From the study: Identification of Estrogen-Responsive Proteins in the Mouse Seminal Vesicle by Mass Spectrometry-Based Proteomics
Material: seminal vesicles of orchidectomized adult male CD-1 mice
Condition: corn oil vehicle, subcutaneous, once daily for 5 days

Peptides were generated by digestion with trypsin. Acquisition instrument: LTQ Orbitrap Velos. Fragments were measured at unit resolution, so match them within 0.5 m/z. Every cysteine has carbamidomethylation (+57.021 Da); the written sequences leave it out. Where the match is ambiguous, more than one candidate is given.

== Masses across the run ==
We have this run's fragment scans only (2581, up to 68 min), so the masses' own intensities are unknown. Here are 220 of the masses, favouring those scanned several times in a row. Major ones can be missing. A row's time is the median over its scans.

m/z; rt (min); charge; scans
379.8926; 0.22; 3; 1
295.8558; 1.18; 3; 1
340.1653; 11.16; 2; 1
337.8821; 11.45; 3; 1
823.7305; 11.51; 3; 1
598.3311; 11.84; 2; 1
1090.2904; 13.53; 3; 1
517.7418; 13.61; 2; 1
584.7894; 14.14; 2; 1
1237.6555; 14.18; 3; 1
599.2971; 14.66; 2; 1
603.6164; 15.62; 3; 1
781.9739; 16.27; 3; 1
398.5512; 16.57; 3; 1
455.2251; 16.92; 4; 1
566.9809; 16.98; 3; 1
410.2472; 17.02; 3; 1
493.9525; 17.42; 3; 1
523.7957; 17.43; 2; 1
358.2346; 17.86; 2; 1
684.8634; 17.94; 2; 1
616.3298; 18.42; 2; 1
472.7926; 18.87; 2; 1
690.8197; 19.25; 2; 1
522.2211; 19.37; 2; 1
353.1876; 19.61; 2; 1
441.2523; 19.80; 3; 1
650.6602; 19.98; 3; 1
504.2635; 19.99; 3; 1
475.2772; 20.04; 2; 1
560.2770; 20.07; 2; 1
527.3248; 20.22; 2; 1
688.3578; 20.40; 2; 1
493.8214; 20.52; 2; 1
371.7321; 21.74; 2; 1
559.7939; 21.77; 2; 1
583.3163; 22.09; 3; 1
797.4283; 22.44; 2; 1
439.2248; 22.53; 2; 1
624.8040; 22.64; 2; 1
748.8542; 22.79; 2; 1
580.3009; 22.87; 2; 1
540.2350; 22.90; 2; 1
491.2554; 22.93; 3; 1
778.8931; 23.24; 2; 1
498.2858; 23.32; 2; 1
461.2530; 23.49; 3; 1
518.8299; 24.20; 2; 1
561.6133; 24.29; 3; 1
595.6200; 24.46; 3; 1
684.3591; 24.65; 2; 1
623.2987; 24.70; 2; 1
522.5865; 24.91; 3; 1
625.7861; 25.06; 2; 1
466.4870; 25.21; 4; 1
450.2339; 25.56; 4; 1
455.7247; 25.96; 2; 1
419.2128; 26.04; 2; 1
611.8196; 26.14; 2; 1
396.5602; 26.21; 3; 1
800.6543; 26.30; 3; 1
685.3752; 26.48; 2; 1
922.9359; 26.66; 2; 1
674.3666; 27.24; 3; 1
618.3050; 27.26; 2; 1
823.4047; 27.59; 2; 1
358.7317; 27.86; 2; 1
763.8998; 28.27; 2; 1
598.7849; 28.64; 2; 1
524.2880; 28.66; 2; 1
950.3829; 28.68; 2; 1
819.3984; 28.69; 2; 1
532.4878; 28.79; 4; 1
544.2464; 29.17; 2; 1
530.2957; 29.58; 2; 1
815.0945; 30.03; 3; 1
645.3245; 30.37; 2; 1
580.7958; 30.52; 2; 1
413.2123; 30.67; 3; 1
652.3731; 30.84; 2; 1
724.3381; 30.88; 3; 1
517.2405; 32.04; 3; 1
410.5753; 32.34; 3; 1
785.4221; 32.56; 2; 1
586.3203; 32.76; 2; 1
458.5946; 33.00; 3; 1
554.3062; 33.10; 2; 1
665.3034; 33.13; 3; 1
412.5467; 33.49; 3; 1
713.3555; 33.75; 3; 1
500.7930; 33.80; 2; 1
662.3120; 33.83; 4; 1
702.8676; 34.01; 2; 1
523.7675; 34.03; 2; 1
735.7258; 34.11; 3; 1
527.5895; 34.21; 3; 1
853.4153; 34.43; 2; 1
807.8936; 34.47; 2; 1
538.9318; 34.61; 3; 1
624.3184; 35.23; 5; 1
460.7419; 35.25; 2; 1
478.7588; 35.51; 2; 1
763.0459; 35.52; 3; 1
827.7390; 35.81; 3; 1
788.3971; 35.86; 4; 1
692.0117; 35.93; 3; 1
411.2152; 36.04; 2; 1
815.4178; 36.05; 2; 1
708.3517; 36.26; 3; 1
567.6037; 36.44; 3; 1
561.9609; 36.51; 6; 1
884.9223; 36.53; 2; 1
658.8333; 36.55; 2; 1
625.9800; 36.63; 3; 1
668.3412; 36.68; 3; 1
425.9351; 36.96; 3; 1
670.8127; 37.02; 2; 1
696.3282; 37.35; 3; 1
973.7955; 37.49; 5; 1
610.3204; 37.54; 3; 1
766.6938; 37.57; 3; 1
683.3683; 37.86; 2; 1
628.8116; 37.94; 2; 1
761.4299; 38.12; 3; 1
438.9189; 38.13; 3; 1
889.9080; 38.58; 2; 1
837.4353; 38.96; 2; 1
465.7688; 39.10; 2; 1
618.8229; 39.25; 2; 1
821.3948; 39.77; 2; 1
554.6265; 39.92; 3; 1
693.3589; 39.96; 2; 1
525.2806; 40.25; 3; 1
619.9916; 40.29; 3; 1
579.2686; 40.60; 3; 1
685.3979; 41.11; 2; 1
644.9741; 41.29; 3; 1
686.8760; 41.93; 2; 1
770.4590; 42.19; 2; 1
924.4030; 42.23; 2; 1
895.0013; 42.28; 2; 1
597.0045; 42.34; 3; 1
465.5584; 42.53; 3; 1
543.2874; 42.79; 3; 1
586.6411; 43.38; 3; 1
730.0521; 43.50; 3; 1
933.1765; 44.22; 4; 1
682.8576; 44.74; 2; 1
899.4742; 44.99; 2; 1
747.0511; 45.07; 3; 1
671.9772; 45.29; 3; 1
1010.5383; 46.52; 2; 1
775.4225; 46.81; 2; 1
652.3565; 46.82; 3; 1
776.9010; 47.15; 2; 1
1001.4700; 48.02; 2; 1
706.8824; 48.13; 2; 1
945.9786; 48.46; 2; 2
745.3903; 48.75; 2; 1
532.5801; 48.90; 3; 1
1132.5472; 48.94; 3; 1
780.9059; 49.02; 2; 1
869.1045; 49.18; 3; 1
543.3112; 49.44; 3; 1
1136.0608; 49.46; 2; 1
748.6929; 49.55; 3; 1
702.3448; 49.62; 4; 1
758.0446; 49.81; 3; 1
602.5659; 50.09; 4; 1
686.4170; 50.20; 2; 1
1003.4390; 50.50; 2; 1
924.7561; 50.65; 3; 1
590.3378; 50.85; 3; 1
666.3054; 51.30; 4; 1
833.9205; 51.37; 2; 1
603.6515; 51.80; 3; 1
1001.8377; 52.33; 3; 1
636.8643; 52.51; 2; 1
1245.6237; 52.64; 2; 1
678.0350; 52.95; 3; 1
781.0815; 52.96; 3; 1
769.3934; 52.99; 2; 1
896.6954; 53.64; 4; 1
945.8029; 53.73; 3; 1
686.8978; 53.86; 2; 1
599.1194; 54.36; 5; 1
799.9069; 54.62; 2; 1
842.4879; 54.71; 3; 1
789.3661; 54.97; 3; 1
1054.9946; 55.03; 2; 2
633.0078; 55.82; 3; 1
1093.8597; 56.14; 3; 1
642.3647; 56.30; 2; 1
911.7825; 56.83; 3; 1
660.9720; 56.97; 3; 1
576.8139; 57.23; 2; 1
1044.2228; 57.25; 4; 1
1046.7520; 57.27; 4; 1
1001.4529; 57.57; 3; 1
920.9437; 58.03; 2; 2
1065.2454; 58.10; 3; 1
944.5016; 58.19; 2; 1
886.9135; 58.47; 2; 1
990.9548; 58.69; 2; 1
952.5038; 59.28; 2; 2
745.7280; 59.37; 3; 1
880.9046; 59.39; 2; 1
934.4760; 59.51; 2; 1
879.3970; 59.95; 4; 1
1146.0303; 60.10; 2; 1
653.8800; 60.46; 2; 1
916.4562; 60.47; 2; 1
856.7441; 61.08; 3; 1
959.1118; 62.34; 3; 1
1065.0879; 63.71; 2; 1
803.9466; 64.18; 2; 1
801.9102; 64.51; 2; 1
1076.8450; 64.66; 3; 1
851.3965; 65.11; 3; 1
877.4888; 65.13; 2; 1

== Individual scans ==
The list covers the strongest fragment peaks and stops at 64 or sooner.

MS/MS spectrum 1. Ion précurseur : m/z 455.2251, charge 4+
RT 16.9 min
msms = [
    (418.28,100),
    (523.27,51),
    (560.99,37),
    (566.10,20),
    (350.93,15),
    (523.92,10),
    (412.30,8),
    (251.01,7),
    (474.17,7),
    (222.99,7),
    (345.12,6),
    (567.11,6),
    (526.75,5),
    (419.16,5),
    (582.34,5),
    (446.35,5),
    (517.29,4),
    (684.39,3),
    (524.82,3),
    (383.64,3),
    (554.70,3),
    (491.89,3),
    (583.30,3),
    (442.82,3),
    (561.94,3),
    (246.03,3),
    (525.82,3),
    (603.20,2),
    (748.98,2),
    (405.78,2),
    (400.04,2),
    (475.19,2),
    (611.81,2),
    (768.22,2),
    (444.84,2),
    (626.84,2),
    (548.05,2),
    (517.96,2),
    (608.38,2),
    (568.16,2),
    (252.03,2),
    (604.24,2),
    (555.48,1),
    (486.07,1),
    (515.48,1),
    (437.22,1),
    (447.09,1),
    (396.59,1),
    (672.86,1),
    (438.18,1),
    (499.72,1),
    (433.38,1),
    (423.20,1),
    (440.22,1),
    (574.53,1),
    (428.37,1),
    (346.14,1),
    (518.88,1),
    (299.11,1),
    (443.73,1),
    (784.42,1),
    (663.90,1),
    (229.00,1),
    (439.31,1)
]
Leading candidate: HIAEDSDRKYEEVAR (very high, 99%)
Protein: Tropomyosin beta chain (Tpm2, P58774)
Interpreted peaks:
222.99 a2
246.03 y2
251.01 b2
345.12 y3
350.93 y8^3+
418.28 y10^3+
474.17 y4
475.19 y4 13C
523.27 y13^3+
526.75 b9^2+
560.99 y14^3+
566.10 b5
567.11 b5 13C
603.20 y5
684.39 y11^2+
748.98 y12^2+
768.22 b7

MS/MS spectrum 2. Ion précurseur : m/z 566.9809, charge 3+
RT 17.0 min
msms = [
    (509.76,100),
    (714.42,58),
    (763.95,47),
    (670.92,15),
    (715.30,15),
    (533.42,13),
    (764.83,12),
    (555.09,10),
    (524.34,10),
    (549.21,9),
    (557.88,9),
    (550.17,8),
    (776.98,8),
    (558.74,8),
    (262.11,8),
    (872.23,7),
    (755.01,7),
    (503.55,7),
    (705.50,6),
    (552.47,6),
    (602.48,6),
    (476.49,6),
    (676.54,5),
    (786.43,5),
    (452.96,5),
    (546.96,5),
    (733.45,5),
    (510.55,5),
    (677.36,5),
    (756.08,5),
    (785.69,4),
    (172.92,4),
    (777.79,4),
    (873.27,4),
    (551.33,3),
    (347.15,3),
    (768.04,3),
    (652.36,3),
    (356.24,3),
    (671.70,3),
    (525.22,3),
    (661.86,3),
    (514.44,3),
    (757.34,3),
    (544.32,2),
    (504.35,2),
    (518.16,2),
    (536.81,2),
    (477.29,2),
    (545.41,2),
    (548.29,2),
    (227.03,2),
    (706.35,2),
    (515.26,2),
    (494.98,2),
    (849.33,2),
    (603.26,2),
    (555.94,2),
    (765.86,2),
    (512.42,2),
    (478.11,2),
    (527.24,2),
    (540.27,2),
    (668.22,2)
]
Leading candidate: TAVSHRPGAFKAELSK (very high, 99%)
Protein: Myeloid-derived growth factor (Mydgf, Q9CPT4)
Interpreted peaks:
347.15 y3
509.76 y14^3+
524.34 y10^2+
533.42 y15^3+
602.48 y11^2+
652.36 b6
670.92 y12^2+
714.42 y13^2+
733.45 b14^2+
763.95 y14^2+
776.98 b15^2+

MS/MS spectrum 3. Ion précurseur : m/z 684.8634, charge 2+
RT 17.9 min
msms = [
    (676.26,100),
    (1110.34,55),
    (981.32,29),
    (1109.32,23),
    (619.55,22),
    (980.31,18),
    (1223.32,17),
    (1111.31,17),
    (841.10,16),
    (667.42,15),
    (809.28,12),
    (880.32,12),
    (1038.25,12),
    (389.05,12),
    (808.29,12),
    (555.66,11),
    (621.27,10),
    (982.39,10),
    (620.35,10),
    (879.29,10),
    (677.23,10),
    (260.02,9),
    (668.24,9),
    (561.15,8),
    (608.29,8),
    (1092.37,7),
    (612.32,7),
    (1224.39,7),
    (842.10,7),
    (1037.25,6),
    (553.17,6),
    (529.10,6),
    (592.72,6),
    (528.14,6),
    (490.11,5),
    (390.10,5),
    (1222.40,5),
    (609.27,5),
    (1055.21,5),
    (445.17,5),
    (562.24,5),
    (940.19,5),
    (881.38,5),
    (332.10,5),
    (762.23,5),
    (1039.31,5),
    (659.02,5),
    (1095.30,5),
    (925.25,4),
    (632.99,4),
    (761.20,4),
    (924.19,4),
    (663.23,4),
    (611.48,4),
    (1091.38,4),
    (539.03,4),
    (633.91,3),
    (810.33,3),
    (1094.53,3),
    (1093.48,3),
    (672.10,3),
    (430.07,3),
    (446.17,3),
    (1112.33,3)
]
Leading candidate: MKETAEAYLGKK (very high, 99%)
Protein: Endoplasmic reticulum chaperone BiP (Hspa5, P20029)
Interpreted peaks:
260.02 b2
332.10 y3
389.05 b3
445.17 y4
490.11 b4
555.66 y10^2+
561.15 b5
608.29 y5
619.55 y11^2+
672.10 b6-H2O
676.26 precursor-H2O^2+
761.20 b7
808.29 y7
879.29 y8
924.19 b8
980.31 y9
1037.25 b9
1091.38 y10-H2O
1092.37 y10-NH3
1093.48 y10-NH3 13C
1094.53 b10
1109.32 y10
1222.40 b11

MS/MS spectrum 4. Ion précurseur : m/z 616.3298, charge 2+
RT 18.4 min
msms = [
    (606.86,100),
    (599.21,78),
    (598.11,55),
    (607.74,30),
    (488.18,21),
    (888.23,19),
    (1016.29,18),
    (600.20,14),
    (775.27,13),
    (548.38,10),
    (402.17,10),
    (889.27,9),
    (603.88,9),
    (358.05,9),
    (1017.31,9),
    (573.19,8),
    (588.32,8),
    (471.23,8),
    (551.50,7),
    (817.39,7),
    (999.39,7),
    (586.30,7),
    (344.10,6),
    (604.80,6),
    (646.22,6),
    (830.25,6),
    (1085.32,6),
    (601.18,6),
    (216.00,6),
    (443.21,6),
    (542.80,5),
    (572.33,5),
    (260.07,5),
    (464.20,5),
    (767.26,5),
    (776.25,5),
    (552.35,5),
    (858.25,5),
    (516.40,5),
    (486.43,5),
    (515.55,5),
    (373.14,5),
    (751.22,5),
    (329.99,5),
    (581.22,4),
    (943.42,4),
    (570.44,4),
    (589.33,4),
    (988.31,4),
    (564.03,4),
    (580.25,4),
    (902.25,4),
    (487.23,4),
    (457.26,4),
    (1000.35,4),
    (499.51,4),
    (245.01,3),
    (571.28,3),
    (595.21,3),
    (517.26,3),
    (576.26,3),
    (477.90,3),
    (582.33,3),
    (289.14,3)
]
Leading candidate: SKQLEEDIAAK (very high, 99%)
Protein: Tropomyosin 1, alpha (Tpm1, F8WID5)
Interpreted peaks:
216.00 b2
289.14 y3
344.10 b3
358.05 b6^2+
402.17 y4
457.26 b4
573.19 y10^2+
586.30 b5
606.86 precursor-H2O^2+
646.22 y6
775.27 y7
776.25 y7 13C
830.25 b7
888.23 y8
889.27 y8 13C
943.42 b8
999.39 y9-NH3
1000.35 y9-NH3 13C
1016.29 y9
1017.31 y9 13C

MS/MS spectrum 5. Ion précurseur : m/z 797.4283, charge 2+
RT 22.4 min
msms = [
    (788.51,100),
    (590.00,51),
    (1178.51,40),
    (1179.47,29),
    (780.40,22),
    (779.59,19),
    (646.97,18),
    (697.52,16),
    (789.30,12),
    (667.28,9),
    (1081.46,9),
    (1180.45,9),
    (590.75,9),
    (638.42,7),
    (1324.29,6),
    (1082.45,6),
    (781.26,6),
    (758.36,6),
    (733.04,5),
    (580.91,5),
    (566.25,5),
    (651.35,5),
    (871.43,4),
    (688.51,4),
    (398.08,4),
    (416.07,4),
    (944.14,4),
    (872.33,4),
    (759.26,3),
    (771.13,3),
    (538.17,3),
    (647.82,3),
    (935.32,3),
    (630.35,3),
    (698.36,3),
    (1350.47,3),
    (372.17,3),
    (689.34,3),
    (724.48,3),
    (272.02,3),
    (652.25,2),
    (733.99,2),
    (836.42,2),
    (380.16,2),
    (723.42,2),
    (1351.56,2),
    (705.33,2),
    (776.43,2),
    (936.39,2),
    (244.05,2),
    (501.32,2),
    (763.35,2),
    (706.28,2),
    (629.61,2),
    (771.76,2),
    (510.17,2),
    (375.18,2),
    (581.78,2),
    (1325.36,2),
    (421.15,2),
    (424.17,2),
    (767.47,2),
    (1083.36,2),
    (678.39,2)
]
Leading candidate: EATNPPIIQEEKPK (very high, 99%)
Protein: Protein disulfide-isomerase A3 (Pdia3, P27773)
Interpreted peaks:
244.05 y2
372.17 y3
398.08 b4-H2O
416.07 b4
590.00 y10^2+
630.35 y5
646.97 y11^2+
667.28 b12-NH3^2+ or b12-H2O^2+
697.52 y12^2+
723.42 b7
733.04 y13^2+
758.36 y6
759.26 y6 13C
788.51 precursor-H2O^2+
836.42 b8
871.43 y7
1081.46 y9
1082.45 y9 13C
1178.51 y10
1179.47 y10 13C
1350.47 b12
1351.56 b12 13C

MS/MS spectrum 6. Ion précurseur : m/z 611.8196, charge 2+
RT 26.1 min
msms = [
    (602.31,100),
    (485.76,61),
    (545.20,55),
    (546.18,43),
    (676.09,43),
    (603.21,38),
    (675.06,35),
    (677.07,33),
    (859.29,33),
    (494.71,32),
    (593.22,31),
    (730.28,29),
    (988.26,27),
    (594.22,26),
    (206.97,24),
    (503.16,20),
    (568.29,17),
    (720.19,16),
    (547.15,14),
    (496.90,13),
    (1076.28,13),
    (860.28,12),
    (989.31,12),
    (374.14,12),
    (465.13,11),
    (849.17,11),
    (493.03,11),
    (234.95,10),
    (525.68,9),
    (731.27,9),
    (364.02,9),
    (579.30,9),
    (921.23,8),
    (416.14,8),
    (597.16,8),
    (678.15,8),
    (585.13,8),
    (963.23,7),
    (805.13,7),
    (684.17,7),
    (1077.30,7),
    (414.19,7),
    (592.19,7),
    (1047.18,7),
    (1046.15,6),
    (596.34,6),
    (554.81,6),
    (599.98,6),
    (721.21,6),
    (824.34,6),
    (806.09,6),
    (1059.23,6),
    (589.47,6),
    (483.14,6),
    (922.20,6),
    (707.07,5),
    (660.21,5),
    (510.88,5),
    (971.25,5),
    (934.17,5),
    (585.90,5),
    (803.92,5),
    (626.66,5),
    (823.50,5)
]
Leading candidate: SFEEKVENLK (very high, 99%)
Protein: Tumor protein D52 (Tpd52, Q62393)
Interpreted peaks:
206.97 a2
234.95 b2
364.02 b3
374.14 y3
465.13 a4
485.76 y8-H2O^2+
493.03 b4
494.71 y8^2+
503.16 y4
568.29 y9^2+
585.13 y5-NH3
602.31 y5
720.19 b6
721.21 b6 13C
730.28 y6
731.27 y6 13C
849.17 b7
859.29 y7
860.28 y7 13C
963.23 b8
988.26 y8
989.31 y8 13C
1076.28 b9
1077.30 b9 13C

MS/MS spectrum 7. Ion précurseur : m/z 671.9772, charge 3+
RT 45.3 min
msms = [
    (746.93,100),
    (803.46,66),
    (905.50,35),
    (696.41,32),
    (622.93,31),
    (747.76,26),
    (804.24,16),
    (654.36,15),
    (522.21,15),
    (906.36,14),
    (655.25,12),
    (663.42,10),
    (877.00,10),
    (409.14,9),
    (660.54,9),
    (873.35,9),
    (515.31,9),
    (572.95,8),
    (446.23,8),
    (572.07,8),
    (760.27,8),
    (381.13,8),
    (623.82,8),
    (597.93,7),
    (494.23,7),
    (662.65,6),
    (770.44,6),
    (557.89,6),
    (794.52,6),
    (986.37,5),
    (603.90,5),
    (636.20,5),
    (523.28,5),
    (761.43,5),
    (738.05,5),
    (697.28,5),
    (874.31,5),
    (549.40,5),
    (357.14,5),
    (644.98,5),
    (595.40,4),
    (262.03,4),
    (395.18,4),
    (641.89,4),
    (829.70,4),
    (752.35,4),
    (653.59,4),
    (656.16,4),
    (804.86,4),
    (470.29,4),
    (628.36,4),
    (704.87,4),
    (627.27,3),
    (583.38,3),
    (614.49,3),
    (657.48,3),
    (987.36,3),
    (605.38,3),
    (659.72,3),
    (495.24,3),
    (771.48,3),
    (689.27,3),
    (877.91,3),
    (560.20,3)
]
Leading candidate: GFGFITFTNPEHASDAM(+15.99)R (very high, 98%)
Protein: RNA-binding protein 3 (Rbm3, O89086)
Interpreted peaks:
262.03 b3
409.14 b4
515.31 y9^2+
522.21 b5
523.28 b5 13C
622.93 y11^2+
696.41 y12^2+
746.93 y13^2+
752.35 b7-H2O
770.44 b7
771.48 b7 13C
803.46 y14^2+ or y7
877.00 y15^2+
905.50 y16^2+

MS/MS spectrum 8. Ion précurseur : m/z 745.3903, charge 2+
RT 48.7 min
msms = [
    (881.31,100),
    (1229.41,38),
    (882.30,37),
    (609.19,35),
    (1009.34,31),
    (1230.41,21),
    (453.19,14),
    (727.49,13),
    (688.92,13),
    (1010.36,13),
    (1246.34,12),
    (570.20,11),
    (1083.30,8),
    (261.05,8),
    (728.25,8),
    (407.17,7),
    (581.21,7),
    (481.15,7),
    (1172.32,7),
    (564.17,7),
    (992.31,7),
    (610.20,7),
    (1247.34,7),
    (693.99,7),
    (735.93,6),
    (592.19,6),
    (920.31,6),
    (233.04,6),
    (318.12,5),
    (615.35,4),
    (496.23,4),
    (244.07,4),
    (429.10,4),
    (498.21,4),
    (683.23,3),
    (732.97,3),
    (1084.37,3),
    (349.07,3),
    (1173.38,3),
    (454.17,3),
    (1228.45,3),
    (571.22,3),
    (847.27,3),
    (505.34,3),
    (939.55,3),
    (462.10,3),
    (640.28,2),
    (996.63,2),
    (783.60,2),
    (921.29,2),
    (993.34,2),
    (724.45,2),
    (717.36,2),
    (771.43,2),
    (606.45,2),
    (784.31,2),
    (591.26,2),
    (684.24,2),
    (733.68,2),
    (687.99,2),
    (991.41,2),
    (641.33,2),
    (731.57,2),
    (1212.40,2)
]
Leading candidate: LFGYQPTIYYPK (very high, 99%)
Protein: NAD(P)H-hydrate epimerase (Naxe, Q8K4Z3)
Interpreted peaks:
233.04 a2
244.07 y2
261.05 b2
318.12 b3
407.17 y3
453.19 a4
481.15 b4
570.20 y4
571.22 y4 13C
581.21 a5
591.26 b5-H2O
592.19 b5-NH3
609.19 b5
610.20 b5 13C
615.35 y10^2+
683.23 y5
688.92 y11^2+
784.31 y6
881.31 y7
882.30 y7 13C
920.31 b8
921.29 b8 13C
991.41 y8-H2O
992.31 y8-NH3
993.34 y8-NH3 13C
1009.34 y8
1010.36 y8 13C
1083.30 b9
1084.37 b9 13C
1172.32 y9
1173.38 y9 13C
1212.40 y10-NH3
1228.45 b10-H2O
1229.41 y10
1230.41 y10 13C
1246.34 b10
1247.34 b10 13C

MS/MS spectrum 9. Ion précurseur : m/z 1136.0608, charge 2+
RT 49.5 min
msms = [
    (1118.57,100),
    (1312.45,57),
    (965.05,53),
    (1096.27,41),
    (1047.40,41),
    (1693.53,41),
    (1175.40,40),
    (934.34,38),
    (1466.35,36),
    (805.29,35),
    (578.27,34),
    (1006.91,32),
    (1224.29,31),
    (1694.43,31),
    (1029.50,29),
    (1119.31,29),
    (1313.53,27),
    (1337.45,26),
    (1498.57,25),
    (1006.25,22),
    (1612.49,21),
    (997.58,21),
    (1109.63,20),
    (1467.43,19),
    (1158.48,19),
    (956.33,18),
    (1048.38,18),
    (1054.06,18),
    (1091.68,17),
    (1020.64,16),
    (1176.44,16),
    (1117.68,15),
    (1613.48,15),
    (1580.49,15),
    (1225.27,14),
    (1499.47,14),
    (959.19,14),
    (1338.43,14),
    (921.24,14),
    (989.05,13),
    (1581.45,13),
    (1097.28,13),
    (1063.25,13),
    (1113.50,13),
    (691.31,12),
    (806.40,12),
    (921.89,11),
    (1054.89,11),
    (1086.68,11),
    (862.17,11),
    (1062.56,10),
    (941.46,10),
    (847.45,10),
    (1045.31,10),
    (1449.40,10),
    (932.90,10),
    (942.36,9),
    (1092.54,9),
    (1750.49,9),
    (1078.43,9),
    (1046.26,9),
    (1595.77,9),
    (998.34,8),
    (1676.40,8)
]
Leading candidate: VNESTQNWHQLENIGNFIK (very high, 99%)
Protein: Calponin-1 (Cnn1, Q08091)
Interpreted peaks:
578.27 y5
691.31 y6
805.29 y7
806.40 y7 13C
921.24 y15^2+
932.90 b16^2+
934.34 y8
959.19 b8
965.05 y16^2+
1006.25 b17^2+
1029.50 y17^2+
1047.40 y9
1048.38 y9 13C
1096.27 b9
1097.28 b9 13C
1175.40 y10
1176.44 y10 13C
1224.29 b10
1225.27 b10 13C
1312.45 y11
1313.53 y11 13C
1337.45 b11
1338.43 b11 13C
1449.40 b12-NH3
1466.35 b12
1467.43 b12 13C
1498.57 y12
1499.47 y12 13C
1580.49 b13
1581.45 b13 13C
1612.49 y13
1613.48 y13 13C
1693.53 b14
1694.43 b14 13C
1750.49 b15

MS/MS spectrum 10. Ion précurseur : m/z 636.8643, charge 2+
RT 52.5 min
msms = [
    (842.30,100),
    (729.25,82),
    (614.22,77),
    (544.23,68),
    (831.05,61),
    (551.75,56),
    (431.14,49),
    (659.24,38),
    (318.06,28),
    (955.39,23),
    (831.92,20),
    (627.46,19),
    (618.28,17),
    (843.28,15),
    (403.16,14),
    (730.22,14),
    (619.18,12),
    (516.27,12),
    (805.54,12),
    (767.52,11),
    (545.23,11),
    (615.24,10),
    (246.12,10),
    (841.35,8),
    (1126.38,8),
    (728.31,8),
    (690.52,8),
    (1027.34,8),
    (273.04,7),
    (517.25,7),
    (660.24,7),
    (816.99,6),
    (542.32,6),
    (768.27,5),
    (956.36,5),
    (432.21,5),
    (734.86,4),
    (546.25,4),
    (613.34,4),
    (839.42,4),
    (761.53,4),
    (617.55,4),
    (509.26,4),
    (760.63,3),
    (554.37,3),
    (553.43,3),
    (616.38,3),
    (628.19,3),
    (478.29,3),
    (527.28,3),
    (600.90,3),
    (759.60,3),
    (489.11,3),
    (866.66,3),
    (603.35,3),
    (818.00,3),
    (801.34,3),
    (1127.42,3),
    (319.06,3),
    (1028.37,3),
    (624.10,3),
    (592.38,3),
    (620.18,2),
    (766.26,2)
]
Leading candidate: GLFIIDPN(+0.98)GVVK (moderate, 65%)
Protein: Thioredoxin-dependent peroxide reductase, mitochondrial (Prdx3, P20108), if the peptide is right
Interpreted peaks:
246.12 y2
318.06 b3
403.16 a4
431.14 b4
432.21 b4 13C
478.29 y9^2+
516.27 a5
544.23 b5
545.23 b5 13C
551.75 y10^2+
614.22 y6
615.24 y6 13C
659.24 b6
660.24 b6 13C
728.31 a7
729.25 y7
730.22 y7 13C
842.30 y8
843.28 y8 13C
955.39 y9
956.36 y9 13C
1027.34 b10
1028.37 b10 13C
1126.38 b11
1127.42 b11 13C

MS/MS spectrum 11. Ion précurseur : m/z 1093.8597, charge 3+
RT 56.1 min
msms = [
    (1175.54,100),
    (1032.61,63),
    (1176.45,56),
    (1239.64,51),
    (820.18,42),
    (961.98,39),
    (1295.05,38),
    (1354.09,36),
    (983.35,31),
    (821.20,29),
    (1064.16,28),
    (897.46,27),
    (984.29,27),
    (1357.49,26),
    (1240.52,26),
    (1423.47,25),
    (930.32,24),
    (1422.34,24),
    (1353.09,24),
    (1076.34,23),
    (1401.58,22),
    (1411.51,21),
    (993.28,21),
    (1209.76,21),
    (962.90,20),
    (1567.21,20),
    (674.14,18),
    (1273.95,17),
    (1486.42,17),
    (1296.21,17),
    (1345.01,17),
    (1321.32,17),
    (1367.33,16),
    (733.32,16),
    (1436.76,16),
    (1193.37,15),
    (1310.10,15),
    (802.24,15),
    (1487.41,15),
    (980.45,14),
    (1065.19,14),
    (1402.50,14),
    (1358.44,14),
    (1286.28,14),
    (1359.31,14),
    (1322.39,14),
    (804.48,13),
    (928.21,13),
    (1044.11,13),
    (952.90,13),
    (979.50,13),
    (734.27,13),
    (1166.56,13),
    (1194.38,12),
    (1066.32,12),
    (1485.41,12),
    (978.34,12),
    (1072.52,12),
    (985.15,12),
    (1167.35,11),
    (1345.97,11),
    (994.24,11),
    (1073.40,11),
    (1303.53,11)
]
Leading candidate: ALFQDVQKPSQDEWGKTQEAMEAALAMEK (very high, 99%)
Protein: Ferritin light chain 1 (Ftl1, P29391)
Interpreted peaks:
674.14 b6
733.32 y7
802.24 b7
804.48 y15^2+
897.46 y16^2+
930.32 b8
961.98 y17^2+
983.35 y26^3+
993.28 y9
994.24 y9 13C
1032.61 y27^3+
1044.11 b18^2+
1175.54 y21^2+
1193.37 y11
1194.38 y11 13C
1209.76 b21^2+
1239.64 y22^2+
1273.95 b22^2+
1303.53 y23^2+ or y12-H2O
1321.32 y12
1322.39 y12 13C
1345.01 b24^2+
1353.09 y24^2+
1357.49 b12
1358.44 b12 13C
1401.58 b25^2+ or y25-H2O^2+
1567.21 b28^2+

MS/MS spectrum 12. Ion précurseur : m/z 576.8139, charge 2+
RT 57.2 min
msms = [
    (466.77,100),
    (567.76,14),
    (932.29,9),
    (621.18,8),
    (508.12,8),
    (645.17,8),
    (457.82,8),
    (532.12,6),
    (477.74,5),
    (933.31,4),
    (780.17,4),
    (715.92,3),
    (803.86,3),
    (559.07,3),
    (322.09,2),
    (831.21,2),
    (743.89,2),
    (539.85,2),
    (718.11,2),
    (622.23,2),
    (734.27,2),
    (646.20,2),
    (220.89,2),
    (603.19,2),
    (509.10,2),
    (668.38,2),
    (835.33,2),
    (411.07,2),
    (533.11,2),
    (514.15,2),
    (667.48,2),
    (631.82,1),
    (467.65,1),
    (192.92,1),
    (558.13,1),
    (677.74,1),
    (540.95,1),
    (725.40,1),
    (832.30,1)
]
Leading candidate: GYPTLLWFR (very high, 99%)
Protein: Thioredoxin domain-containing protein 5 (Txndc5, Q91W90)
Interpreted peaks:
322.09 y2
466.77 y7^2+
508.12 y3
509.10 y3 13C
532.12 b5
533.11 b5 13C
567.76 precursor-H2O^2+
621.18 y4
622.23 y4 13C
645.17 b6
646.20 b6 13C
831.21 b7
832.30 b7 13C
932.29 y7
933.31 y7 13C

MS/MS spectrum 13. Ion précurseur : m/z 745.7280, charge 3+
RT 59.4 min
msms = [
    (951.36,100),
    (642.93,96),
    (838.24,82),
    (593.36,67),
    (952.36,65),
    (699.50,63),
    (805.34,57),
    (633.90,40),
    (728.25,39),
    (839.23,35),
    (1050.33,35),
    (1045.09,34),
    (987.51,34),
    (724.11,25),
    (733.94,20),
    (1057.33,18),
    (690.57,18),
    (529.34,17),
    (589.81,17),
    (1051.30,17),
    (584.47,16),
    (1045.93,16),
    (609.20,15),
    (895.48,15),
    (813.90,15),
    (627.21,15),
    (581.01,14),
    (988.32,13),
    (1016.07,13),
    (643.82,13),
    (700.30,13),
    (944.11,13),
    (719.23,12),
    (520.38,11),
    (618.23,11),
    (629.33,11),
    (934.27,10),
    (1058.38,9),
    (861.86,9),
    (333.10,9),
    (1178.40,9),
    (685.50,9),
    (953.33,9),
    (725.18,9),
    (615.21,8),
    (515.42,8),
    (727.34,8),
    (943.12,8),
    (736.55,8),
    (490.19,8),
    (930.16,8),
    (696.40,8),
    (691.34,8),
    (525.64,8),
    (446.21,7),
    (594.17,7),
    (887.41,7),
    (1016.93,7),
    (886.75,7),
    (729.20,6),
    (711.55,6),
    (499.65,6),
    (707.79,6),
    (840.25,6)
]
Leading candidate: GFGDLKTPAGLQVLNDYLADK (very high, 99%)
Protein: Elongation factor 1-beta (Eef1b, O70251)
Interpreted peaks:
333.10 y3
446.21 y4
490.19 b5
520.38 b11-H2O^2+
525.64 y9^2+
529.34 b11^2+
589.81 y10^2+
593.36 b12^2+
609.20 y5
618.23 b6
633.90 b13-H2O^2+
642.93 b13^2+
699.50 b14^2+
719.23 b7
724.11 y6
725.18 y6 13C
813.90 b16^2+
838.24 y7
839.23 y7 13C
887.41 b9
895.48 b17^2+
930.16 y17^2+
934.27 y8-NH3
951.36 y8
952.36 y8 13C
987.51 y18^2+ or b19^2+
1016.07 y19^2+
1045.09 b20^2+
1050.33 y9
1051.30 y9 13C
1057.33 b11
1058.38 b11 13C
1178.40 y10

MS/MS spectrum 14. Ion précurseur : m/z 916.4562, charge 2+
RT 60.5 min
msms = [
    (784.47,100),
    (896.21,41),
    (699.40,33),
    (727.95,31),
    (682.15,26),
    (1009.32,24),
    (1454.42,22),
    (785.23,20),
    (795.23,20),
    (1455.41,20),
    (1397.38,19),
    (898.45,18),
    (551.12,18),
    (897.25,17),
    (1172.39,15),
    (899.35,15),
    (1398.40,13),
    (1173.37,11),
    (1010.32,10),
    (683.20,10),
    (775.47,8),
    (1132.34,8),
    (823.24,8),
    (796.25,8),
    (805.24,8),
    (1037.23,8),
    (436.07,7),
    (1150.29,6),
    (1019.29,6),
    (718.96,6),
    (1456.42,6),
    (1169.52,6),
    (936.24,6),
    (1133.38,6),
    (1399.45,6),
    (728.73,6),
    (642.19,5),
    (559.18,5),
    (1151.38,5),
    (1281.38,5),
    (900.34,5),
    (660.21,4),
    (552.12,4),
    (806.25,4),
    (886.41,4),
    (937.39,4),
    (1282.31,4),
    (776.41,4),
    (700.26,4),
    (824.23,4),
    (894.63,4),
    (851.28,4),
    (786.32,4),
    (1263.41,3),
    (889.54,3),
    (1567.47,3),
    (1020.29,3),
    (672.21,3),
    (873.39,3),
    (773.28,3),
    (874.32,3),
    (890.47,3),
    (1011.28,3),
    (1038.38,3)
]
Leading candidate: TYLGPQYLTLMDNFR (very high, 99%)
Protein: Inhibitor of carbonic anhydrase (Inhca, Q9DBD0)
Interpreted peaks:
436.07 y3
551.12 y4
552.12 y4 13C
642.19 b6-H2O
660.21 b6
682.15 y5
683.20 y5 13C
699.40 y11^2+
727.95 y12^2+
775.47 y13-H2O^2+
784.47 y13^2+
795.23 y6
796.25 y6 13C
805.24 b7-H2O
823.24 b7
824.23 b7 13C
896.21 y7
897.25 y7 13C
936.24 b8
937.39 b8 13C
1009.32 y8
1010.32 y8 13C
1019.29 b9-H2O
1037.23 b9
1038.38 b9 13C
1132.34 b10-H2O
1150.29 b10
1151.38 b10 13C
1172.39 y9
1173.37 y9 13C
1263.41 b11-H2O
1281.38 b11
1282.31 b11 13C
1397.38 y11
1398.40 y11 13C
1454.42 y12
1455.41 y12 13C

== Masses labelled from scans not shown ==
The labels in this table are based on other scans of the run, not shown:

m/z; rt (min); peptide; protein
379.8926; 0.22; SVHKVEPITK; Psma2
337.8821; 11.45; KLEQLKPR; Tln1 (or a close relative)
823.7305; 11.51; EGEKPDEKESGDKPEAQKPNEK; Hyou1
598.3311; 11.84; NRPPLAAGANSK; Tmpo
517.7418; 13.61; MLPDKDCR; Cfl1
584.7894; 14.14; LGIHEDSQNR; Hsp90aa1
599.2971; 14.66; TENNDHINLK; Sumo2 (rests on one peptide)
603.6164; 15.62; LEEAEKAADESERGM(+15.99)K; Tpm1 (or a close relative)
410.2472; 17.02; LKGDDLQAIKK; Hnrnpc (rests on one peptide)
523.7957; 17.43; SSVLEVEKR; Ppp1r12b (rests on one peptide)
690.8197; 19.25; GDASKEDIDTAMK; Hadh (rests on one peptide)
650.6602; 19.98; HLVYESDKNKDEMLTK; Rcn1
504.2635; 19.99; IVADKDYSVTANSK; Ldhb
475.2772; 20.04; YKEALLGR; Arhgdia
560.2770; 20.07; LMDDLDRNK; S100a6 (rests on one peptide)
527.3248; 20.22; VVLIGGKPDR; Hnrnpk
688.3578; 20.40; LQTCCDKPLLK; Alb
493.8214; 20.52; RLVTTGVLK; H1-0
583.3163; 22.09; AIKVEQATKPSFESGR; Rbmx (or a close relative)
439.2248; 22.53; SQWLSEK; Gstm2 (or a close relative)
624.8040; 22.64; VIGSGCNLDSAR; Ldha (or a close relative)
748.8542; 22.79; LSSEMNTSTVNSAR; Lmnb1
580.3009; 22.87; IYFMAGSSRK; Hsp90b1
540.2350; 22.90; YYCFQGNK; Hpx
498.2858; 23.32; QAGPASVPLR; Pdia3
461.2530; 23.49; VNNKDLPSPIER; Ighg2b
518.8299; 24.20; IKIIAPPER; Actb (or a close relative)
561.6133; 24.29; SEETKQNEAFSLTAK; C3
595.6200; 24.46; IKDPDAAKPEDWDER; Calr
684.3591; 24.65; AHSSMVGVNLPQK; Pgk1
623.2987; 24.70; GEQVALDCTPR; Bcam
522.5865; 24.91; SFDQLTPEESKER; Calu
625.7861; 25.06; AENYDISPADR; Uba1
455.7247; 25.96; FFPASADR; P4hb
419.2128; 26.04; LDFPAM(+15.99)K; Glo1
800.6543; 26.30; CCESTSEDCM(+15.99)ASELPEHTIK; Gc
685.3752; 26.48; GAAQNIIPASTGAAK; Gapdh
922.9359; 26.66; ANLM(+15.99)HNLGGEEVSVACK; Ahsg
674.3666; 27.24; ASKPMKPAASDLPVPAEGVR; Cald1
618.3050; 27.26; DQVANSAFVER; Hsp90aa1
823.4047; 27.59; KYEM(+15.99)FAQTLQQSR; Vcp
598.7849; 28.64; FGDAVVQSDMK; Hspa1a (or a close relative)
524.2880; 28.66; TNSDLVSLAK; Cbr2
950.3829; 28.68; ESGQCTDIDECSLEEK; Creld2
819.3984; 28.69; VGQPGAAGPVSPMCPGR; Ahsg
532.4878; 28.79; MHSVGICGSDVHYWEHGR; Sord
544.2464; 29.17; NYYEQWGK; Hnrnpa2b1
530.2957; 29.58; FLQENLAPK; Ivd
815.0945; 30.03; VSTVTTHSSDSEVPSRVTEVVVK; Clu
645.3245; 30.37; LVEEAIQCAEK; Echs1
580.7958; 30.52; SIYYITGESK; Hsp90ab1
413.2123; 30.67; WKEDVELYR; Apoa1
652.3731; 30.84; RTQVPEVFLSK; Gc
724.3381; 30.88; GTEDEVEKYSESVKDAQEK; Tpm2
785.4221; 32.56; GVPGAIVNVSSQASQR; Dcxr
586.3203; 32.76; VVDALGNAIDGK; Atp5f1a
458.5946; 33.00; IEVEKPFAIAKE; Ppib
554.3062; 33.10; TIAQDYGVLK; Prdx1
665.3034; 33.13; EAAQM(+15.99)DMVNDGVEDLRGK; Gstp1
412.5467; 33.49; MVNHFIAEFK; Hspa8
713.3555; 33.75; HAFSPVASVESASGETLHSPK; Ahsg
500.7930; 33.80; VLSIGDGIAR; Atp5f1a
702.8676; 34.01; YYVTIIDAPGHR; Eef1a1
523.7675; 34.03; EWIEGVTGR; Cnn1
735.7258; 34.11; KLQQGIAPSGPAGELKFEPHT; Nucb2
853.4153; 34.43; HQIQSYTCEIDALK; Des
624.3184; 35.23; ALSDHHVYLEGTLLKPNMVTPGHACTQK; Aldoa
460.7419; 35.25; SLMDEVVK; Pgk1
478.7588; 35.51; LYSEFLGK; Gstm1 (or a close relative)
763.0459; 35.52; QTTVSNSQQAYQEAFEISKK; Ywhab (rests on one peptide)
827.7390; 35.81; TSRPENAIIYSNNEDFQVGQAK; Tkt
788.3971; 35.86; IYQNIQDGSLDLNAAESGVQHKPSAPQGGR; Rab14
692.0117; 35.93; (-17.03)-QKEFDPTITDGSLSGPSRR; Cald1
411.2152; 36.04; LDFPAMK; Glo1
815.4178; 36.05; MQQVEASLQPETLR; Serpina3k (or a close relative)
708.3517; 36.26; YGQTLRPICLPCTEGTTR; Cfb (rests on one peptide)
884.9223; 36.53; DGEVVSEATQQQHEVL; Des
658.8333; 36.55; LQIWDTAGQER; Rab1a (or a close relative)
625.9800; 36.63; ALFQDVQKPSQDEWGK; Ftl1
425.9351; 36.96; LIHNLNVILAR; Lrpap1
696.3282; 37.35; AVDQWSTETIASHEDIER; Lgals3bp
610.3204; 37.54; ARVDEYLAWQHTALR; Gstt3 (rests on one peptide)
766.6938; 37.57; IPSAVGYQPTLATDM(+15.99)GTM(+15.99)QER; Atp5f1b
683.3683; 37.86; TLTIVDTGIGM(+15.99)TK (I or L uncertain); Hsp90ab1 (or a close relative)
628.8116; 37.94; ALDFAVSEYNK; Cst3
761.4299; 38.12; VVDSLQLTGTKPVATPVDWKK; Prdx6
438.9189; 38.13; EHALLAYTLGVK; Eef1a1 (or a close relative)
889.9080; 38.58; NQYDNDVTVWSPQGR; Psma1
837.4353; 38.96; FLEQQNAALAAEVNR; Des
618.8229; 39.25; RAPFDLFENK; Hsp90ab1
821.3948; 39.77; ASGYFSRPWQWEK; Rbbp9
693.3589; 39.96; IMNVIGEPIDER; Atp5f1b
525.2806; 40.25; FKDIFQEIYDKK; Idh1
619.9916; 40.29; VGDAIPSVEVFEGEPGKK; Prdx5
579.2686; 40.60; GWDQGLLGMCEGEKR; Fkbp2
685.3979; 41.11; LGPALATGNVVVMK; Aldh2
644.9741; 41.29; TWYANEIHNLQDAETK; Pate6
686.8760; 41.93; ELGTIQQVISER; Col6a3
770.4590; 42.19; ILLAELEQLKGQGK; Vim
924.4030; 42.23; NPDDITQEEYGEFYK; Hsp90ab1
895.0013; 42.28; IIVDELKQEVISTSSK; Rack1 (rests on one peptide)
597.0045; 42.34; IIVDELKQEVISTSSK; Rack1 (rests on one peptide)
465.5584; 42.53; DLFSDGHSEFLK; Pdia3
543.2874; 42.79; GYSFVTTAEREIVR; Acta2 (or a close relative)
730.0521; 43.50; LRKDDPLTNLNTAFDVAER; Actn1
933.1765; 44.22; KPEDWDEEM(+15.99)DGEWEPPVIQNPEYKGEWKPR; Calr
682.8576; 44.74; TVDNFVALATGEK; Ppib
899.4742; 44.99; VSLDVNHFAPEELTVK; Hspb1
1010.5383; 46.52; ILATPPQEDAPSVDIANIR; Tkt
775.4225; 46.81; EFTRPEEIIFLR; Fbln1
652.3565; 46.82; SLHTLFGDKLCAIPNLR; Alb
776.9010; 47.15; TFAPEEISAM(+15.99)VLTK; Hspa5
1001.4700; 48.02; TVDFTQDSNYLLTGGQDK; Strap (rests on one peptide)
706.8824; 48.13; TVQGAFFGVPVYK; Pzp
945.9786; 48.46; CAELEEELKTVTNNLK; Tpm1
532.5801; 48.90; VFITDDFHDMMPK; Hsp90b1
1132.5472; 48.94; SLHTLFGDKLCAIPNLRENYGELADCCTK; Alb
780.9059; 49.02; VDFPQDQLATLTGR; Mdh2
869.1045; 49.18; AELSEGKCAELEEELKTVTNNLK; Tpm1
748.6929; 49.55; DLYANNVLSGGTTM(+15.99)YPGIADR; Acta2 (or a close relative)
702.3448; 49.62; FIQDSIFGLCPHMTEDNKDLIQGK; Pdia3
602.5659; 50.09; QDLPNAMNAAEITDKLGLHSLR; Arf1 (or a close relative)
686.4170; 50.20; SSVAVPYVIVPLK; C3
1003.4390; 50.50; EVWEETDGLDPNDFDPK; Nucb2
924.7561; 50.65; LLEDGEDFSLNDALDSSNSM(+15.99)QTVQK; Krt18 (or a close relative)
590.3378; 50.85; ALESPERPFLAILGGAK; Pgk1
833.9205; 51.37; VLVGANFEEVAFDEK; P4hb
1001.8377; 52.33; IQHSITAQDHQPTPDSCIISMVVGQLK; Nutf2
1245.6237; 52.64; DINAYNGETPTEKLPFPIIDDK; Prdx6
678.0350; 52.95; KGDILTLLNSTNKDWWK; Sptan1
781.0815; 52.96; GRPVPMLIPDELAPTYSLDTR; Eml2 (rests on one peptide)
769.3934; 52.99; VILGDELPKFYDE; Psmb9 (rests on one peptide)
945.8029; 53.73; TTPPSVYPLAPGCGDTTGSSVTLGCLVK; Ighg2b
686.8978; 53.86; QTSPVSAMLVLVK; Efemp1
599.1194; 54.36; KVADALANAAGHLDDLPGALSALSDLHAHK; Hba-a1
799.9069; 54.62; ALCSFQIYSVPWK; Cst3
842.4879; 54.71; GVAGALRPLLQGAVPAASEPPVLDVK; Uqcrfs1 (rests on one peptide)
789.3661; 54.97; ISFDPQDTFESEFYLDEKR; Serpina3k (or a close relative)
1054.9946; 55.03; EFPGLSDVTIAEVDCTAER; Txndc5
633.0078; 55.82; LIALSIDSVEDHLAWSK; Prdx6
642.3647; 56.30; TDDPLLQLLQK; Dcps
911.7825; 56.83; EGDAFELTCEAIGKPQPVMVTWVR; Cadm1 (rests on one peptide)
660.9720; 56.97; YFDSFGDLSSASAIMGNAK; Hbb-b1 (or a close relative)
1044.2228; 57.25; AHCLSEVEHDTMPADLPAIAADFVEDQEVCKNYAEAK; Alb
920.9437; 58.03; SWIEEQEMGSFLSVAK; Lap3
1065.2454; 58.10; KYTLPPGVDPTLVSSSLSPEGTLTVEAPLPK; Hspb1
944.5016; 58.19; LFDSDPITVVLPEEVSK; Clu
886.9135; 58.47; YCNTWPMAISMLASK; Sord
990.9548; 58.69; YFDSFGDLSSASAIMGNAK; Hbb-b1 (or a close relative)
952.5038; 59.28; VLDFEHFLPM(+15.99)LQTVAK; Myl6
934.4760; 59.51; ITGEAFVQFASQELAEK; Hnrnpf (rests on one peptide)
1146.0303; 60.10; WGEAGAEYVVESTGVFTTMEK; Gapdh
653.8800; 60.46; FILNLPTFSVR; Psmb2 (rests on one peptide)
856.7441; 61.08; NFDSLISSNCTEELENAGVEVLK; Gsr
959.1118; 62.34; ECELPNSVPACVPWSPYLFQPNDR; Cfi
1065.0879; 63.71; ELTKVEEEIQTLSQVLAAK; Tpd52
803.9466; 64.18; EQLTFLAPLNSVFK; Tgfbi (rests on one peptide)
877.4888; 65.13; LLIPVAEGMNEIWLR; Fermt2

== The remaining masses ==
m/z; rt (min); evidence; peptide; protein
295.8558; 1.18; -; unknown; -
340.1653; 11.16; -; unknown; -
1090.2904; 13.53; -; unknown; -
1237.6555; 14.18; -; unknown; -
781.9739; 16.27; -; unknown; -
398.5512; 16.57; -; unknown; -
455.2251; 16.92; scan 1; HIAEDSDRKYEEVAR; Tpm2
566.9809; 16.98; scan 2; TAVSHRPGAFKAELSK; Mydgf
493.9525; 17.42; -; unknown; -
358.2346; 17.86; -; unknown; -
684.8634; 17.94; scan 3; MKETAEAYLGKK; Hspa5
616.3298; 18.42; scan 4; SKQLEEDIAAK; Tpm1
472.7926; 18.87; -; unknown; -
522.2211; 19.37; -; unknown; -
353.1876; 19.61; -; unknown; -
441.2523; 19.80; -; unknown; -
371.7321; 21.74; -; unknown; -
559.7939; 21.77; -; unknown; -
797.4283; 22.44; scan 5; EATNPPIIQEEKPK; Pdia3
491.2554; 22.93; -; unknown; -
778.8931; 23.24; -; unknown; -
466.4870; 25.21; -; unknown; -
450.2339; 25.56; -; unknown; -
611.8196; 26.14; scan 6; SFEEKVENLK; Tpd52
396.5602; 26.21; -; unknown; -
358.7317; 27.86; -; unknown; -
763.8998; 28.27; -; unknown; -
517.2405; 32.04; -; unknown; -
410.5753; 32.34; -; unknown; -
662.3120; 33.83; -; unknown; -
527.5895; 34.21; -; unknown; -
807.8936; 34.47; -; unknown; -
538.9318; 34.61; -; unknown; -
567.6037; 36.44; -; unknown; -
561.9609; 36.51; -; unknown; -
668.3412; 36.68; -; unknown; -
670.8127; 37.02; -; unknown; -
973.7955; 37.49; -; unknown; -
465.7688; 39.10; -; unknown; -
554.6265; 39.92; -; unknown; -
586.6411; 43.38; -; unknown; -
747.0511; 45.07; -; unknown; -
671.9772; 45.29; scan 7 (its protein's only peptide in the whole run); GFGFITFTNPEHASDAM(+15.99)R; Rbm3 (rests on one peptide)
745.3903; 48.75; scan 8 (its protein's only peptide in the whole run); LFGYQPTIYYPK; Naxe (rests on one peptide)
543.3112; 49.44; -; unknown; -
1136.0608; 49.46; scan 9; VNESTQNWHQLENIGNFIK; Cnn1
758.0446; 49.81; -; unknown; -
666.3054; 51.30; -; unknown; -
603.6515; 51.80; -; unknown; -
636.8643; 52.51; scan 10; GLFIIDPN(+0.98)GVVK (uncertain); Prdx3, if the peptide is right
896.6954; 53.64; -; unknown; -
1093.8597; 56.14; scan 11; ALFQDVQKPSQDEWGKTQEAMEAALAMEK; Ftl1
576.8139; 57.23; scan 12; GYPTLLWFR; Txndc5
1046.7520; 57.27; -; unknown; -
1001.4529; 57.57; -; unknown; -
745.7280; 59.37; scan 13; GFGDLKTPAGLQVLNDYLADK; Eef1b
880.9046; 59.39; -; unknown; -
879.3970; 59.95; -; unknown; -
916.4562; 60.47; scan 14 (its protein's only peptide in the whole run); TYLGPQYLTLMDNFR; Inhca (rests on one peptide)
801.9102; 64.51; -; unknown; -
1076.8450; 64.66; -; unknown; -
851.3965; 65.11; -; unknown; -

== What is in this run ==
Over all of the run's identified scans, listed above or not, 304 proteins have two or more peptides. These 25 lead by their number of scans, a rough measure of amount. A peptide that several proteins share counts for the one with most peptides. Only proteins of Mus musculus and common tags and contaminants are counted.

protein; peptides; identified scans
Albumin (Alb, P07724); 41; 68
Serotransferrin (Tf, Q921I1); 30; 39
Endoplasmic reticulum chaperone BiP (Hspa5, P20029); 24; 37
Tropomyosin alpha-1 chain (Tpm1, P58771); 23; 30
Calreticulin (Calr, P14211); 17; 30
Protein disulfide-isomerase A3 (Pdia3, P27773); 21; 25
Actin, cytoplasmic 1 (Actb, P60710) (or a close relative); 15; 25
Heat shock cognate 71 kDa protein (Hspa8, P63017); 20; 24
Endoplasmin (Hsp90b1, P08113); 17; 24
Protein disulfide-isomerase (P4hb, P09103); 16; 22
Desmin (Des, P31001); 19; 20
Protein disulfide-isomerase A4 (Pdia4, P08003); 18; 20
Vimentin (Vim, P20152); 18; 20
Nucleobindin-2 (Nucb2, P81117); 14; 20
Actin, aortic smooth muscle (Acta2, P62737) (or a close relative); 10; 19
ATP synthase F(1) complex catalytic subunit beta, mitochondrial (Atp5f1b, P56480); 16; 18
Transgelin (Tagln, P37804); 15; 18
Complement C3 (C3, P01027); 15; 16
Hemopexin (Hpx, Q91X72); 14; 16
Carboxylesterase 1D (Ces1d, Q8VCT4); 12; 16
Keratin, type II cytoskeletal 8 (Krt8, P11679); 14; 15
Peroxiredoxin-6 (Prdx6, O08709); 11; 15
Tropomyosin beta chain (Tpm2, P58774); 10; 15
Hemoglobin subunit beta-1 (Hbb-b1, P02088); 9; 15
Keratin, type I cytoskeletal 18 (Krt18, P05784); 13; 14